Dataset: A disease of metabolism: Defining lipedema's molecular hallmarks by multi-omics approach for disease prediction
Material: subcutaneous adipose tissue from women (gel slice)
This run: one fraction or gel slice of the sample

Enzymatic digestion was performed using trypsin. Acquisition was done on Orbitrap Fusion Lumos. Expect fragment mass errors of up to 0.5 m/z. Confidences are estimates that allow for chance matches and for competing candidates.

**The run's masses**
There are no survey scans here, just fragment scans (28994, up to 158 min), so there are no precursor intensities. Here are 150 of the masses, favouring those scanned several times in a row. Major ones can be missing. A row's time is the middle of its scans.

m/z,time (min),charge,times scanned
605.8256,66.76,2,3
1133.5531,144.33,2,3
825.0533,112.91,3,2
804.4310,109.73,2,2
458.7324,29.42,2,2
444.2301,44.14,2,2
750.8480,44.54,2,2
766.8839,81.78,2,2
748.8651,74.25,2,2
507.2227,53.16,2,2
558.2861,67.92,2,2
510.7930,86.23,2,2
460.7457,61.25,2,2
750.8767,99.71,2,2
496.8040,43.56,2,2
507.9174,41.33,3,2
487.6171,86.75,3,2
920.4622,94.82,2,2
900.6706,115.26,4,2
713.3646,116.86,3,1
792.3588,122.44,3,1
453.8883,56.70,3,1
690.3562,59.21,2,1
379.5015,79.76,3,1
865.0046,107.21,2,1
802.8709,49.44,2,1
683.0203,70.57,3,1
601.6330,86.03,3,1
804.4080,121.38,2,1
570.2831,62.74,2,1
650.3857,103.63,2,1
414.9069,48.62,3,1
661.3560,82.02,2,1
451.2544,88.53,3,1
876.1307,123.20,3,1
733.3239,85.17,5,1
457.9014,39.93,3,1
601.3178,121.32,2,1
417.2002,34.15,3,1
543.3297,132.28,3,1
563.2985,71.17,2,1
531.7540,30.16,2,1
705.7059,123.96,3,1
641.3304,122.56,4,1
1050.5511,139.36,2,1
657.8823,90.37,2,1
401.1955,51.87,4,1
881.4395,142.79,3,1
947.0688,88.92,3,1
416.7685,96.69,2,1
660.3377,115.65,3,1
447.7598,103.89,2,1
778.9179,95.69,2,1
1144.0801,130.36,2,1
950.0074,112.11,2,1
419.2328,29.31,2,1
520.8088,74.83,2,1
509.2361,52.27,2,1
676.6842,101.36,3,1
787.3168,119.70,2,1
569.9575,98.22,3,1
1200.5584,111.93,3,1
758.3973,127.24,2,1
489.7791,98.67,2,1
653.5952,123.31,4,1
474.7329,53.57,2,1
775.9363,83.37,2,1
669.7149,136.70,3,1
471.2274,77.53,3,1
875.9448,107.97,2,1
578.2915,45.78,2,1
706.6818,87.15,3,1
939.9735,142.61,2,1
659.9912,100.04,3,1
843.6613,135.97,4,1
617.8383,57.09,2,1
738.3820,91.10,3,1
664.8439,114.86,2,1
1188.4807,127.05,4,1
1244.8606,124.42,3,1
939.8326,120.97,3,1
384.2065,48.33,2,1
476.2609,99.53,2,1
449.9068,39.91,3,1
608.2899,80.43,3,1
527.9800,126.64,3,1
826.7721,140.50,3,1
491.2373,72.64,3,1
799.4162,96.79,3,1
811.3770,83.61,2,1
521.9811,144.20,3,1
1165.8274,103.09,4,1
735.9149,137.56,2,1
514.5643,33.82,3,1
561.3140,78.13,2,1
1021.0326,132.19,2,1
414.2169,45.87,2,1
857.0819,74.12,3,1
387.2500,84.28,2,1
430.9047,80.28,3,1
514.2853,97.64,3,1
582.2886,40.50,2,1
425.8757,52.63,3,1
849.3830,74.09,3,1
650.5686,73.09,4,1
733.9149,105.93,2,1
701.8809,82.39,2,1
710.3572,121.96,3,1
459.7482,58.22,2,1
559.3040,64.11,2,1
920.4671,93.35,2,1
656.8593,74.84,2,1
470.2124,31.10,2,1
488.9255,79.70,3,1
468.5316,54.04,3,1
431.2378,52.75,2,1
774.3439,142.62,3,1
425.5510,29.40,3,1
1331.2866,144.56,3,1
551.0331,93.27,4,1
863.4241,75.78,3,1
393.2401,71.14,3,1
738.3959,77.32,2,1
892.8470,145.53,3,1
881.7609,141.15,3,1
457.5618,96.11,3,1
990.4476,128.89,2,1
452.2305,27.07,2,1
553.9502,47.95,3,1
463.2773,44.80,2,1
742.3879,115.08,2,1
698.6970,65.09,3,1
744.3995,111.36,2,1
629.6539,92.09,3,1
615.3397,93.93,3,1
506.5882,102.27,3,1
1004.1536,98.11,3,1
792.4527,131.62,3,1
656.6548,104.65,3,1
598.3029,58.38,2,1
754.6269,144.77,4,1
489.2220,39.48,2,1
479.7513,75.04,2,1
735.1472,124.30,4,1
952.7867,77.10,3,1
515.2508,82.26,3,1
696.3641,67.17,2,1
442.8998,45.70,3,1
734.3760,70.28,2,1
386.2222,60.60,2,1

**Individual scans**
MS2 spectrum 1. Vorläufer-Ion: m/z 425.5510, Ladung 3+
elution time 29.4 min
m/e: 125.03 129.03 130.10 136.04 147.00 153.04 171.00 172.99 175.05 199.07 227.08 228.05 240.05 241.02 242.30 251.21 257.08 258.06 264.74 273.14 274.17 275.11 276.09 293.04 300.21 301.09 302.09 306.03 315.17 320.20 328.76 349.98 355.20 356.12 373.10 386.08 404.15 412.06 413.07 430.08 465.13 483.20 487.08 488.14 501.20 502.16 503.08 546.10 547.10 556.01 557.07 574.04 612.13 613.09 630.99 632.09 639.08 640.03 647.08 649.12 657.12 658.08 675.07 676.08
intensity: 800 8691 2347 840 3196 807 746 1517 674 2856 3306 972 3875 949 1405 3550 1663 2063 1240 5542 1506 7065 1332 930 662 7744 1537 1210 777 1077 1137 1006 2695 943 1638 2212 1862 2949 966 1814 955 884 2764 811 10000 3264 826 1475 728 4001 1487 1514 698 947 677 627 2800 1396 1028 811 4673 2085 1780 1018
Match: HYEGSTVPEKK
Match confidence: very strong, 99%
Explained peaks: 501.20: y4 | 129.03: y1-H2O | 301.09: b2 or y5^2 | 275.11: y2 | 273.14: a2 | 251.21: y4^2 | 502.16: y4 isotope | 147.00: y1 | 412.06: b3-H2O | 487.08: b4 | 404.15: y3 | 430.08: b3 | 257.08: y2-H2O | 574.04: b5 | 413.07: b3-H2O isotope | 483.20: y4-H2O | 136.04: imm(Y) | 488.14: b4 isotope

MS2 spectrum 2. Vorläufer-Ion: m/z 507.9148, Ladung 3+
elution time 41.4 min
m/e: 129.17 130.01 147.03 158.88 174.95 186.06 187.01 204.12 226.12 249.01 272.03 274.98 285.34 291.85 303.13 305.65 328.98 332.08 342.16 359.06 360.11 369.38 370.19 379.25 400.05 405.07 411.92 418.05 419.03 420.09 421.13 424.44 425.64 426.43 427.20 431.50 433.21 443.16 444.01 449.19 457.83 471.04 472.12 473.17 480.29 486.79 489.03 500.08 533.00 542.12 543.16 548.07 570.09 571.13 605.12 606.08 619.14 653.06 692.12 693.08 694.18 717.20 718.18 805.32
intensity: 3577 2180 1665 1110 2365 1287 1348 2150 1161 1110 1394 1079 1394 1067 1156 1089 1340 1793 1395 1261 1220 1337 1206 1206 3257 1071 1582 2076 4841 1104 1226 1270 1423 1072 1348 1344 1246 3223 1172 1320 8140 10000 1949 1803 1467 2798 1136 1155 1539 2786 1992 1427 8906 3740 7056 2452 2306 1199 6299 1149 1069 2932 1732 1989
Match: RDQAVM[Oxidation]ISGESGAGK
Match confidence: very strong, 99%
Explained peaks: 471.04: b4 | 570.09: b5 | 605.12: y7 | 692.12: y8 | 419.03: y5 | 571.13: b5 isotope | 400.05: b3 | 717.20: b6 | 606.08: y7 isotope | 204.12: y2 | 805.32: y9 | 472.12: b4 isotope | 332.08: y4 | 718.18: b6 isotope | 147.03: y1 | 548.07: y6 | 272.03: b2 | 187.01: y2-NH3 | 359.06: b6^2 | 303.13: y7^2 | 693.08: y8 isotope | 420.09: y5 isotope | 274.98: y3

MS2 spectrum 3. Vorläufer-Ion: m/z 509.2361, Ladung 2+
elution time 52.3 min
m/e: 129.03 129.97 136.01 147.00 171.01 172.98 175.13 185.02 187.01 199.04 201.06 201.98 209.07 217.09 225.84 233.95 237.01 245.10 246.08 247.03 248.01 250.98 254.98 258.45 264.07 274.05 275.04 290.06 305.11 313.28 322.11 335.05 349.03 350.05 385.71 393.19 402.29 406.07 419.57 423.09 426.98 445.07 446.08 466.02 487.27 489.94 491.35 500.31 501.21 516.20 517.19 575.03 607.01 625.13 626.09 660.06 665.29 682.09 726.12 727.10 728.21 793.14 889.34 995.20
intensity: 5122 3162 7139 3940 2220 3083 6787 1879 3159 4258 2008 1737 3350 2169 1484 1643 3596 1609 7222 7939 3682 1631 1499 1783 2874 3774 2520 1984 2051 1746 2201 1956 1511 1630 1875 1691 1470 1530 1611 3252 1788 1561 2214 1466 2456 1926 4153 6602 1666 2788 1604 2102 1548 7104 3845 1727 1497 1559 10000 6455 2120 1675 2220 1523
Match: QYTDSTFR
Match confidence: very strong, 99%
Explained peaks: 726.12: y6 | 136.01: imm(Y) | 625.13: y5 | 175.13: y1 | 500.31: p-H2O^2 | 626.09: y5 isotope | 274.05: b2-H2O | 423.09: y3 | 264.07: a2 | 889.34: y7 | 322.11: y2 | 305.11: y2-NH3 | 489.94: b4-H2O | 313.28: y5^2 | 393.19: b3 | 445.07: y7^2 | 406.07: y3-NH3

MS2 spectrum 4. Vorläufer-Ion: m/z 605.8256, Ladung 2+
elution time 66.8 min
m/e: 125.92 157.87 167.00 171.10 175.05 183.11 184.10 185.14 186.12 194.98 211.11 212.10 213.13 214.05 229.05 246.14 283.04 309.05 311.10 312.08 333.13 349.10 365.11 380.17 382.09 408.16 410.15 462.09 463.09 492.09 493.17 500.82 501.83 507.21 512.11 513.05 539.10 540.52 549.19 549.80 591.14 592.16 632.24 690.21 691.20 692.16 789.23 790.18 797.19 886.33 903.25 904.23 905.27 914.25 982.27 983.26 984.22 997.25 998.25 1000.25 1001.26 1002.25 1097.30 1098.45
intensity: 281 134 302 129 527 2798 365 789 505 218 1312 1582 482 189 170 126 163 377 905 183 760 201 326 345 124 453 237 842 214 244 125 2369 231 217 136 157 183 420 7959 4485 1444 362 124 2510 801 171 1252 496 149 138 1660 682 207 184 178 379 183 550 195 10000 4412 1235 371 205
Match: LPPNVVEESAR
Match confidence: very strong, 99%
Explained peaks: 1000.25: y9 | 549.19: y10^2 | 1001.26: y9 isotope | 183.11: a2 | 690.21: y6 | 500.82: y9^2 | 903.25: y8 | 591.14: y5 | 211.11: b2 | 789.23: y7 | 462.09: y4 | 691.20: y6 isotope | 333.13: y3 | 904.23: y8 isotope | 175.05: y1 | 790.18: y7 isotope | 983.26: y9-NH3 | 1097.30: y10 | 592.16: y5 isotope | 463.09: y4 isotope | 1098.45: y10 isotope | 984.22: y9-NH3 isotope

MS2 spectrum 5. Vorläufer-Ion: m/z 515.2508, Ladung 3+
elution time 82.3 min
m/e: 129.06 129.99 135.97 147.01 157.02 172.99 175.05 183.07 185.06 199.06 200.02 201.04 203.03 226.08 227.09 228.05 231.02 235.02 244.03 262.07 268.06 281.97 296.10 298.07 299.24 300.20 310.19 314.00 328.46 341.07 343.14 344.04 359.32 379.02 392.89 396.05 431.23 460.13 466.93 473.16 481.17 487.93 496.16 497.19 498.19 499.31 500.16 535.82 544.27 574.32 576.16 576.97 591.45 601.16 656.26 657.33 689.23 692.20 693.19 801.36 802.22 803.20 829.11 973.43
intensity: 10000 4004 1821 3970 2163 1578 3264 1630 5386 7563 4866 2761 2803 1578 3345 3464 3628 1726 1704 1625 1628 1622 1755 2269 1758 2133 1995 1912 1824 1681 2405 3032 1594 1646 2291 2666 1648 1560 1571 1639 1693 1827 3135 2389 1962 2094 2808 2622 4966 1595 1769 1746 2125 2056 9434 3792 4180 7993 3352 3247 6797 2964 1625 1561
Match: DDILNGSHPVSFDK
Match confidence: very strong, 99%
Explained peaks: 129.06: y1-H2O | 692.20: y6 | 544.27: y10^2 | 147.01: y1 | 231.02: b2 | 693.19: y6 isotope | 496.16: y4 | 344.04: b3 | 203.03: a2 | 298.07: y5^2 | 244.03: y2-H2O | 262.07: y2 | 973.43: y9

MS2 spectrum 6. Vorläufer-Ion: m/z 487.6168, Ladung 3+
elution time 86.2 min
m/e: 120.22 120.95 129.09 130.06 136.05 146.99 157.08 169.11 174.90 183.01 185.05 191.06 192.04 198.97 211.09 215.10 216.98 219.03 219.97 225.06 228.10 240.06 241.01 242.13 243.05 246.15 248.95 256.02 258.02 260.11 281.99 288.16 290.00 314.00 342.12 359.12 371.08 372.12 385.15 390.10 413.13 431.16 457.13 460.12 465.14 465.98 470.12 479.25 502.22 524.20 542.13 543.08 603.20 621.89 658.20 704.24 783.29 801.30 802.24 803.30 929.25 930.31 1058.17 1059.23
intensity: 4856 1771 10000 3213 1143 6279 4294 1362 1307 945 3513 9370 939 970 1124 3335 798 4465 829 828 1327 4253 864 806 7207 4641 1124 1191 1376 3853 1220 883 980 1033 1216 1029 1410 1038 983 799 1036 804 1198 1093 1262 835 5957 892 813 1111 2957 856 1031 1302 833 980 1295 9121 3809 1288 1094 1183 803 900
Match: FAALEKPTTLELK
Match confidence: very strong, 99%
Explained peaks: 129.09: y1-H2O | 191.06: a2 | 801.30: y7 | 146.99: y1 | 120.22: imm(F) | 219.03: b2 | 260.11: y2 | 802.24: y7 isotope | 621.89: y11^2 | 465.14: y8^2 | 603.20: y5 | 385.15: b4-H2O | 290.00: b3 | 704.24: y6 | 658.20: b12^2 | 502.22: y4

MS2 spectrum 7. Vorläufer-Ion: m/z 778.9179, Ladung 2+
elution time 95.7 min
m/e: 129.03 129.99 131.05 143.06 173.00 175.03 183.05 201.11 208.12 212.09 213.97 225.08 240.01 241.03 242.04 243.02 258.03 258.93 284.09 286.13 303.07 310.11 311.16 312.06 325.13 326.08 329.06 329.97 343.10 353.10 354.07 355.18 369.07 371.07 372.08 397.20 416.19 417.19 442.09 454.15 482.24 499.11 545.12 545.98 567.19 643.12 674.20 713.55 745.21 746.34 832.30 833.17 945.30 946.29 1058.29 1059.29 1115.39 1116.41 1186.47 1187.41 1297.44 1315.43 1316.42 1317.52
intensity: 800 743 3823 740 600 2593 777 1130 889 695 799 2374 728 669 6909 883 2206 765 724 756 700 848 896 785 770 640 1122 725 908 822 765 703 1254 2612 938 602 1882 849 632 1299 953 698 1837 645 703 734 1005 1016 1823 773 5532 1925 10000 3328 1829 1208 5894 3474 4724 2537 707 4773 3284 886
Match: LQEAGILSAEELQR
Match confidence: very strong, 99%
Explained peaks: 945.30: y8 | 242.04: b2 | 1115.39: y10 | 832.30: y7 | 1315.43: y12 | 1186.47: y11 | 1116.41: y10 isotope | 946.29: y8 isotope | 1316.42: y12 isotope | 371.07: b3 | 175.03: y1 | 1187.41: y11 isotope | 225.08: b2-NH3 | 833.17: y7 isotope | 416.19: y3 | 545.12: y4 | 1058.29: y9 | 745.21: y6 | 1059.29: y9 isotope | 674.20: y5 | 372.08: b3 isotope | 343.10: a3 | 353.10: b3-H2O | 213.97: a2 | 746.34: y6 isotope | 286.13: y2-NH3 | 1297.44: y12-H2O | 303.07: y2 | 499.11: b5 | 545.98: y4 isotope | 442.09: b4

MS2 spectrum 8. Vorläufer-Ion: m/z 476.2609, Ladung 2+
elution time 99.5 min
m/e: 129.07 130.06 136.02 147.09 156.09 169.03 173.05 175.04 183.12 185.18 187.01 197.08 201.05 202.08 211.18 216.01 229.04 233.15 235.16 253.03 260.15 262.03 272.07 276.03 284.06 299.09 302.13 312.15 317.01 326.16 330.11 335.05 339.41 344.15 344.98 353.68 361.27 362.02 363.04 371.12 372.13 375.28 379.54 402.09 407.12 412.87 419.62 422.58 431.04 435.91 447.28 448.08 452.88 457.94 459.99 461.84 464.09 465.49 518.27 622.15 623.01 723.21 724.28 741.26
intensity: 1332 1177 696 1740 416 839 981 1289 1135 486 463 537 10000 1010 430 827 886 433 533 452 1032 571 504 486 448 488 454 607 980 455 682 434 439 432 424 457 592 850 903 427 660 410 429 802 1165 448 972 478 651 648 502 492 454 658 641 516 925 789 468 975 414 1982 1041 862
Match: DLTSQFLK
Match confidence: strong, 95%
Explained peaks: 201.05: a2 | 723.21: y6 | 147.09: y1 | 129.07: y1-H2O | 407.12: y3 | 724.28: y6 isotope | 260.15: y2 | 622.15: y5 | 229.04: b2 | 362.02: y6^2 | 330.11: b3 | 312.15: b3-H2O | 518.27: y4-NH3 | 302.13: a3 | 623.01: y5 isotope

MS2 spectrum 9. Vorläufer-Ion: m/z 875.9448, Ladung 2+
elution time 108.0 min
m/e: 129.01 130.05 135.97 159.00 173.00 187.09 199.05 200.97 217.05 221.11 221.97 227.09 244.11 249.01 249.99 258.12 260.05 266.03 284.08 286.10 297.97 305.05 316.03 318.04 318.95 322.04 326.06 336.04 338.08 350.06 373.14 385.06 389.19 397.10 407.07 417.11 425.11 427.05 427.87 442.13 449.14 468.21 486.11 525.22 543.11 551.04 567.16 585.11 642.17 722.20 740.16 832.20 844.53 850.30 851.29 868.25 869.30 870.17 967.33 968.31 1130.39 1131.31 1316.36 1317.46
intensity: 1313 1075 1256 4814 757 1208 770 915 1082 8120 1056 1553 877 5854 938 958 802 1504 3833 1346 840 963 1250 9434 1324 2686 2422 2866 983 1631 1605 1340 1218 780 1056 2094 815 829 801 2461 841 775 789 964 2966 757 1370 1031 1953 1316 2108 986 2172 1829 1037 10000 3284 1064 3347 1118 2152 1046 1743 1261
Match: TFSVWYVPEVTGTHK
Match confidence: very strong, 99%
Explained peaks: 868.25: y8 | 318.04: b3-H2O | 221.11: a2 | 249.01: b2 | 159.00: imm(W) | 284.08: y2 | 967.33: y9 | 869.30: y8 isotope | 543.11: y5 | 336.04: b3 | 442.13: y4 | 1130.39: y10 | 417.11: b4-H2O | 642.17: y6 | 850.30: y8-H2O | 1316.36: y11 | 266.03: y2-H2O | 385.06: y3 | 129.01: y1-H2O | 1317.46: y11 isotope | 135.97: imm(Y) | 968.31: y9 isotope | 407.07: a4 | 1131.31: y10 isotope

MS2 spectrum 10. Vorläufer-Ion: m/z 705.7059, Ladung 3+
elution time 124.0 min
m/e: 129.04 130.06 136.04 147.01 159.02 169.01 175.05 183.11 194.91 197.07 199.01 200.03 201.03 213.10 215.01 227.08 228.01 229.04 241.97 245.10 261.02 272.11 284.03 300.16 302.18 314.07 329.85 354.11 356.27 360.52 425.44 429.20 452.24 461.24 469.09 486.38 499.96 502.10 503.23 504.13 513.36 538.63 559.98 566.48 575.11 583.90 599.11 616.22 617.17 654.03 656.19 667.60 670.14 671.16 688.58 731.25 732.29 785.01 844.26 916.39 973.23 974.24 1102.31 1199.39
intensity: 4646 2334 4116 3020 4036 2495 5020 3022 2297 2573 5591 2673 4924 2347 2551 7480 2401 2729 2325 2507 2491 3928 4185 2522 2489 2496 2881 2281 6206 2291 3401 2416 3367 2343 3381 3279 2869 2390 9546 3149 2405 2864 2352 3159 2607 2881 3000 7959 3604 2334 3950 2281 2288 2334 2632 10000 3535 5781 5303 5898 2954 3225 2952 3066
Match: KLDVSIEMPEELDISQLR
Match confidence: very strong, 99%
Explained peaks: 731.25: y6 | 503.23: y4 | 616.22: y5 | 916.39: b8 | 844.26: y7 | 175.05: y1 | 656.19: b6 | 272.11: b5^2 | 617.17: y5 isotope | 732.29: y6 isotope | 504.13: y4 isotope | 1199.39: y10 | 973.23: y8 | 1102.31: y9 | 229.04: b4^2 | 241.97: b2

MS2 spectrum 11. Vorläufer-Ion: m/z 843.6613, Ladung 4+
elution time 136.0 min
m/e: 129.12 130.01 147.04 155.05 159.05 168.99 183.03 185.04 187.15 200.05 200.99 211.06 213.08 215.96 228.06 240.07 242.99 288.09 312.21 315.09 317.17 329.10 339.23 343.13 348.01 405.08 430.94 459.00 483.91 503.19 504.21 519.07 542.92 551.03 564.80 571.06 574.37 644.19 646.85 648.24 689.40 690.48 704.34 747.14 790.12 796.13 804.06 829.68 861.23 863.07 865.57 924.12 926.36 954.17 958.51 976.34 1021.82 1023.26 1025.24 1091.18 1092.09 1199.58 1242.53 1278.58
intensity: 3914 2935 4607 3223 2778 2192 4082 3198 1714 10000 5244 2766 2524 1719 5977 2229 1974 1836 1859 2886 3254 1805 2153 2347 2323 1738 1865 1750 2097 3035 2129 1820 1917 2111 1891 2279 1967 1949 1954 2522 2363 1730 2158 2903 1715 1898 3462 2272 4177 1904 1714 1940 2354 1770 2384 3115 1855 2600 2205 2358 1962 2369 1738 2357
Match: NLSQILSDREEIAHNMQSTLDDATDAWGIK
Match confidence: strong, 90%
Explained peaks: 200.05: a2 | 228.06: b2 | 147.04: y1 | 861.23: y8 or b15^2 | 129.12: y1-H2O | 804.06: b14^2 | 317.17: y3 | 976.34: y9 | 503.19: y4 | 315.09: b3 | 159.05: imm(W) | 211.06: b2-NH3 | 689.40: y6 | 926.36: b16^2 | 574.37: y5 or b15^3

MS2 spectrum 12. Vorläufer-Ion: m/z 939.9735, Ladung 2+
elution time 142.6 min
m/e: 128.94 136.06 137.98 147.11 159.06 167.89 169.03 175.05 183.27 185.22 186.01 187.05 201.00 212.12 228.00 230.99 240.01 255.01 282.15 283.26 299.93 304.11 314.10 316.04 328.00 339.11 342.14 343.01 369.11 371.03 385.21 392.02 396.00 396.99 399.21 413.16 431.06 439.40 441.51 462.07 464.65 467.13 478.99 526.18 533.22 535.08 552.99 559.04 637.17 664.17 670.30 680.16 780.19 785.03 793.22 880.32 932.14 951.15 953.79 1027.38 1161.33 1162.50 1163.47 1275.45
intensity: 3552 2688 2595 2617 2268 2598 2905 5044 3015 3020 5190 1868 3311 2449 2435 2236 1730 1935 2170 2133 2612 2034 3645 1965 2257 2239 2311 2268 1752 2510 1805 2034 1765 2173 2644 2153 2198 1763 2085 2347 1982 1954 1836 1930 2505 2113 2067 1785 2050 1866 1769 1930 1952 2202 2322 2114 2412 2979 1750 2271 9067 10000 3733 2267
Match: GQETSTNPIASIFAWTR
Match confidence: very strong, 99%
Explained peaks: 1161.33: y10 | 186.01: b2 | 175.05: y1 | 951.15: y8 | 169.03: b2-NH3 | 167.89: b2-H2O | 533.22: y4 | 462.07: y3 | 793.22: y6 | 159.06: imm(W) | 1275.45: y11 | 880.32: y7 | 680.16: y5

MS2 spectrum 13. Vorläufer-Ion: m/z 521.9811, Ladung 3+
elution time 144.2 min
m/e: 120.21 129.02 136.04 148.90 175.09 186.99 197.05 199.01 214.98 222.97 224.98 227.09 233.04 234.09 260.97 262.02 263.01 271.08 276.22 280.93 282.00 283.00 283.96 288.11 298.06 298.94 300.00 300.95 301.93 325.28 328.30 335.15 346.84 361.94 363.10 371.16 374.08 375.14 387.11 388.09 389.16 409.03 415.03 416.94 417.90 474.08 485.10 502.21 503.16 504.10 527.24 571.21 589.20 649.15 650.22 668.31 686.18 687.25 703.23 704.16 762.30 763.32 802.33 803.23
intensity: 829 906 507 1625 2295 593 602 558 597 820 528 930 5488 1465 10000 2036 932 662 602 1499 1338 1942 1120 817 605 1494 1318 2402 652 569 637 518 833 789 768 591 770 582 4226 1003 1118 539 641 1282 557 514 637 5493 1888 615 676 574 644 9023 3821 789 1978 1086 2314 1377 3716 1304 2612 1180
Match: KFLLSNVLFDVLR
Match confidence: very strong, 99%
Explained peaks: 649.15: y5 | 502.21: y4 or b4 | 387.11: y3 | 650.22: y5 isotope | 762.30: y6 | 802.33: b7 | 703.23: b6 | 175.09: y1 | 704.16: b6 isotope | 763.32: y6 isotope | 803.23: b7 isotope | 389.16: b3 | 388.09: y3 isotope | 288.11: y2 | 271.08: y2-NH3 | 371.16: b3-H2O | 571.21: b5-H2O

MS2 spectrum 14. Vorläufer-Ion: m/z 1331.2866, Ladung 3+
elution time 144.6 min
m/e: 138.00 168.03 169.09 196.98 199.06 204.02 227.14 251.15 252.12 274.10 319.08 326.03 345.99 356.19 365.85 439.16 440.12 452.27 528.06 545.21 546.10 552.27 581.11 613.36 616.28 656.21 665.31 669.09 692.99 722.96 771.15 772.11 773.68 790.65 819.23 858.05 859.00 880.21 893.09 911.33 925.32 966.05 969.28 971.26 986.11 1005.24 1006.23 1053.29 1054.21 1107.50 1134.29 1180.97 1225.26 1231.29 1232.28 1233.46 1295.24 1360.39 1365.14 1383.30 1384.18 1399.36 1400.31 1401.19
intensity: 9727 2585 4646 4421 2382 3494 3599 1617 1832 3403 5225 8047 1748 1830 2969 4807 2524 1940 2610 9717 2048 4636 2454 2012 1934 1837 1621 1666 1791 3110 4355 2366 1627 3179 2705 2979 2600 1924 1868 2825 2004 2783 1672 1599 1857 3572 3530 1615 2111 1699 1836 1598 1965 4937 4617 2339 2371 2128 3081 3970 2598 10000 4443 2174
Match: LHDNQN[Deamidated]GWSGDSAPVELILSDETLPAPEFSPEPESGR
Match confidence: moderate, 70%
Next best: LHDN[Deamidated]QNGWSGDSAPVELILSDETLPAPEFSPEPESGR [very weak, 10%]
These differ only in where the modification sits.
Explained peaks (first sequence): 1399.36: y13 | 545.21: y5 | 319.08: y3 | 1231.29: y11 | 1232.28: y11 isotope | 1400.31: y13 isotope | 771.15: y7 | 1383.30: b13 | 1005.24: y9 | 790.65: b15^2 | 722.96: b6 | 858.05: y8 | 365.85: b3 | 911.33: b17^2 | 966.05: b8 | 528.06: y5-NH3 | 1295.24: b12-NH3 | 772.11: y7 isotope | 546.10: y5 isotope | 613.36: b11^2 | 1225.26: b11 | 616.28: y11^2 | 1134.29: y10 | 1053.29: b9 | 1180.97: b22-H2O^2

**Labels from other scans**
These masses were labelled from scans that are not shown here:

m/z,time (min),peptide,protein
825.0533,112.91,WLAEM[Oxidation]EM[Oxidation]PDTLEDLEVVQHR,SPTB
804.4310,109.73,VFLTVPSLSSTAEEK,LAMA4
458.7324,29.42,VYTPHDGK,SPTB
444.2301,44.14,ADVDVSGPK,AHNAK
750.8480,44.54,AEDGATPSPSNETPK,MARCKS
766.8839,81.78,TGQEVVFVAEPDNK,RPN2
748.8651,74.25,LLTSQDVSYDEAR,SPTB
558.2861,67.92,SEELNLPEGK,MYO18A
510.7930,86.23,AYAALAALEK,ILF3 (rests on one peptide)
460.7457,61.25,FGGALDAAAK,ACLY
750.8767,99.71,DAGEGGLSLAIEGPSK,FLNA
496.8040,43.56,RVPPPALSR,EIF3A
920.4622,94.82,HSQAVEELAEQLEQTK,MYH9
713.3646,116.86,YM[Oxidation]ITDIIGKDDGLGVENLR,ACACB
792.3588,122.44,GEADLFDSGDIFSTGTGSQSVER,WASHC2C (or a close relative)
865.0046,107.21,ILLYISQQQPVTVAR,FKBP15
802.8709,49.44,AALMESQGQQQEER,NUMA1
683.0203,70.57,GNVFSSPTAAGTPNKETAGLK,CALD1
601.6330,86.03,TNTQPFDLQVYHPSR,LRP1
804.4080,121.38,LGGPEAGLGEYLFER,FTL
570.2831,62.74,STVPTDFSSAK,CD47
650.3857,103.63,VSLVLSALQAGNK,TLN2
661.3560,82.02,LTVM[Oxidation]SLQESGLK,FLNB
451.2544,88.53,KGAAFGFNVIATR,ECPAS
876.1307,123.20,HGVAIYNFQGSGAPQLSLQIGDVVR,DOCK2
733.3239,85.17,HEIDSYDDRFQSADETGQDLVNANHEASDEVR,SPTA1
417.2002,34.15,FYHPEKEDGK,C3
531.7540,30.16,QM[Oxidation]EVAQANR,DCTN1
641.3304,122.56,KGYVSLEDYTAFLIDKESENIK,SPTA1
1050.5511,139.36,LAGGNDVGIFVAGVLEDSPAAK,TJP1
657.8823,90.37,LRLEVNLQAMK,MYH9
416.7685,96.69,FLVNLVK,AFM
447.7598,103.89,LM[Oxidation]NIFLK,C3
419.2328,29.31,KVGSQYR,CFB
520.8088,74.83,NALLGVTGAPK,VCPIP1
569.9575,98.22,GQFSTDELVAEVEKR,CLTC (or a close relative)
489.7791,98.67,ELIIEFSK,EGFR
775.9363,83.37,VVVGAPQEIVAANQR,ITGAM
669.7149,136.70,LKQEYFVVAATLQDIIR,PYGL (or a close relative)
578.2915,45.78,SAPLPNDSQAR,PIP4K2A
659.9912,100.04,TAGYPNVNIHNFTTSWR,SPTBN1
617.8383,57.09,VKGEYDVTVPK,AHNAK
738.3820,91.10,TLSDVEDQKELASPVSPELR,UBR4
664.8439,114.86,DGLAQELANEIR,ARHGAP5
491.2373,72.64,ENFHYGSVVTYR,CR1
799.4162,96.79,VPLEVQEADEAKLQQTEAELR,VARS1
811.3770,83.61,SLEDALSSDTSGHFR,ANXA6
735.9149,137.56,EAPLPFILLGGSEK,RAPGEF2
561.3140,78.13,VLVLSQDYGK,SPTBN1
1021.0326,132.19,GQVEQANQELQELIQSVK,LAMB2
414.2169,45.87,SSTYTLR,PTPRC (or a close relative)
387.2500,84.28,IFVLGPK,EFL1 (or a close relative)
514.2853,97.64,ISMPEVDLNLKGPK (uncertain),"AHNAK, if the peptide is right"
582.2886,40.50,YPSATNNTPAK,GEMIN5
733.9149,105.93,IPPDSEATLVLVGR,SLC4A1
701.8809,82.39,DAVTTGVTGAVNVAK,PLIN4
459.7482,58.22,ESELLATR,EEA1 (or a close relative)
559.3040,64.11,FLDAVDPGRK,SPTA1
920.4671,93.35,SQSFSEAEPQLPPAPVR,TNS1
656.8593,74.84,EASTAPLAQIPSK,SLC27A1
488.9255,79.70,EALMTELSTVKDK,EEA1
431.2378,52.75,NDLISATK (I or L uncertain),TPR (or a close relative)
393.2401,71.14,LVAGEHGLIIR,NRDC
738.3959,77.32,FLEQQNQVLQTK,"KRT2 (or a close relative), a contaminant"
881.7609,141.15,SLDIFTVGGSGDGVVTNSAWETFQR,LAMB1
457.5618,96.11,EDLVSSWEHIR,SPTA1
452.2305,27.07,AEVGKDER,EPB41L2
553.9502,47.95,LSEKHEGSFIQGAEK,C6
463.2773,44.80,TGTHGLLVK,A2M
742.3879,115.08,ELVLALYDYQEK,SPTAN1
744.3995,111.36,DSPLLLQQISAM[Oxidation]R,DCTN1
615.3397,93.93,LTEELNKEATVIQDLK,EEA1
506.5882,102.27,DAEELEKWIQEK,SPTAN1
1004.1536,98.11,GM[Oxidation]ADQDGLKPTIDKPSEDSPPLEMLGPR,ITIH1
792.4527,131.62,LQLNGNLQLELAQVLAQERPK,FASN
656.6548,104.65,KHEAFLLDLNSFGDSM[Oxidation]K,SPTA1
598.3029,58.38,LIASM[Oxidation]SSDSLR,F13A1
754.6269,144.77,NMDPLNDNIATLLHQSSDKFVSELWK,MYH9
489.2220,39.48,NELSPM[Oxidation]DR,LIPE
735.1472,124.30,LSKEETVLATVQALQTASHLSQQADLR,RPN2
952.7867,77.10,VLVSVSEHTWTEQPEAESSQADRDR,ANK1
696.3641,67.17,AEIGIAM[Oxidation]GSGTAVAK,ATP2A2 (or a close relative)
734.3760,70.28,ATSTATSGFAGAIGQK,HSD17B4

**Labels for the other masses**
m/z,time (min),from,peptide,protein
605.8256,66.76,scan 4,LPPNVVEESAR,A2M
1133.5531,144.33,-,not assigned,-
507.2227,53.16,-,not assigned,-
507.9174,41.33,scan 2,RDQAVM[Oxidation]ISGESGAGK,MYO1C
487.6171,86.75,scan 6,FAALEKPTTLELK,SPTB
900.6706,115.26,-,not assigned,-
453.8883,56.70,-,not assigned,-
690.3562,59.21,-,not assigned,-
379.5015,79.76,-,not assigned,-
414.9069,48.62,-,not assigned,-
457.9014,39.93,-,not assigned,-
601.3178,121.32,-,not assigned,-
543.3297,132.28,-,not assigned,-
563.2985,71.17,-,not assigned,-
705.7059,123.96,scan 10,KLDVSIEMPEELDISQLR,USP5
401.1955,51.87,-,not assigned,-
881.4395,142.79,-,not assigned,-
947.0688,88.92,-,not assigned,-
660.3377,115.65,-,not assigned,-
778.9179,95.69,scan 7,LQEAGILSAEELQR,PLEC
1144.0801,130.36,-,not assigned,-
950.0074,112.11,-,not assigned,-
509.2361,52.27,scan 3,QYTDSTFR,CP
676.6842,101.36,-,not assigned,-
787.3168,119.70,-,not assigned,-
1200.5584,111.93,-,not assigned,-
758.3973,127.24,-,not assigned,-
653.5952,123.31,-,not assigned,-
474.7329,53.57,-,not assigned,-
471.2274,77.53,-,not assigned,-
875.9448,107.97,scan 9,TFSVWYVPEVTGTHK,FLNA
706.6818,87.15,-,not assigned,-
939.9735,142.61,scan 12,GQETSTNPIASIFAWTR,IDH1
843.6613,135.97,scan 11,NLSQILSDREEIAHNMQSTLDDATDAWGIK,STOM
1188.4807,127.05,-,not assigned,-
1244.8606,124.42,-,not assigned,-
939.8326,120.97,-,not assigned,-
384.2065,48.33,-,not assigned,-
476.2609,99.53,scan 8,DLTSQFLK,NIBAN1
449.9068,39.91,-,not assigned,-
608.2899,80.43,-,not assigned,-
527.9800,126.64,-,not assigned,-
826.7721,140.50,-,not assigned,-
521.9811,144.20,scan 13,KFLLSNVLFDVLR,RNF123
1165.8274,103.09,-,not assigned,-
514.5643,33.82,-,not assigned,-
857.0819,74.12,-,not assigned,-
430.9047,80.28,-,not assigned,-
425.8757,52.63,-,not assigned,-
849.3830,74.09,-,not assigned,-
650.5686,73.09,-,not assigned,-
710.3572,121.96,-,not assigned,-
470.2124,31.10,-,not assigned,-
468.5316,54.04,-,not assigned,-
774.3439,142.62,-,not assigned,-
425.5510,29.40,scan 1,HYEGSTVPEKK,HP
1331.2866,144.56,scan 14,LHDNQN[Deamidated]GWSGDSAPVELILSDETLPAPEFSPEPESGR (uncertain),"A1BG, if the peptide is right"
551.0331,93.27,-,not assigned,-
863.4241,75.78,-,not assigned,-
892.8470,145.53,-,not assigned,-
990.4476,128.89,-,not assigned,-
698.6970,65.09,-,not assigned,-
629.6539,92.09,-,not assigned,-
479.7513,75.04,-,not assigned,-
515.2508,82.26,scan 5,DDILNGSHPVSFDK,TLN1
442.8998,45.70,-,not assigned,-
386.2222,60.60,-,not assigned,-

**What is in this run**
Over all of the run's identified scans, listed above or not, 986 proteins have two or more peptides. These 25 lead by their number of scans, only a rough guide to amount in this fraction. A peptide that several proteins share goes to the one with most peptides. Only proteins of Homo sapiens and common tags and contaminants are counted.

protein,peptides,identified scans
"Neuroblast differentiation-associated protein AHNAK (AHNAK, Q09666)",309,513
"Spectrin beta chain, non-erythrocytic 1 (SPTBN1, Q01082)",180,395
"Myosin-9 (MYH9, P35579)",159,394
"Spectrin beta chain, erythrocytic (SPTB, P11277)",150,383
"Spectrin alpha chain, non-erythrocytic 1 (SPTAN1, Q13813)",196,376
"Fatty acid synthase (FASN, P49327)",109,365
"Spectrin alpha chain, erythrocytic 1 (SPTA1, P02549)",173,363
"Alpha-2-macroglobulin (A2M, P01023)",64,316
"Apolipoprotein B-100 (APOB, P04114)",192,275
"Talin-1 (TLN1, Q9Y490)",121,268
"Ankyrin-1 (ANK1, P16157)",93,226
"Complement C3 (C3, P01024)",91,215
"Filamin-A (FLNA, P21333)",110,197
"Talin-2 (TLN2, Q9Y4G6)",99,195
"Plectin (PLEC, Q15149)",162,183
"Collagen alpha-3(VI) chain (COL6A3, P12111)",116,177
"Clathrin heavy chain 1 (CLTC, Q00610)",73,167
"Tensin-1 (TNS1, Q9HBL0)",80,166
"Ras GTPase-activating-like protein IQGAP1 (IQGAP1, P46940)",89,133
"Vinculin (VCL, P18206)",73,129
"Filamin-B (FLNB, O75369)",93,128
"Myosin-10 (MYH10, P35580)",82,114
"Early endosome antigen 1 (EEA1, Q15075)",82,112
"Laminin subunit alpha-4 (LAMA4, Q16363)",58,109
"Band 3 anion transport protein (SLC4A1, P02730)",30,109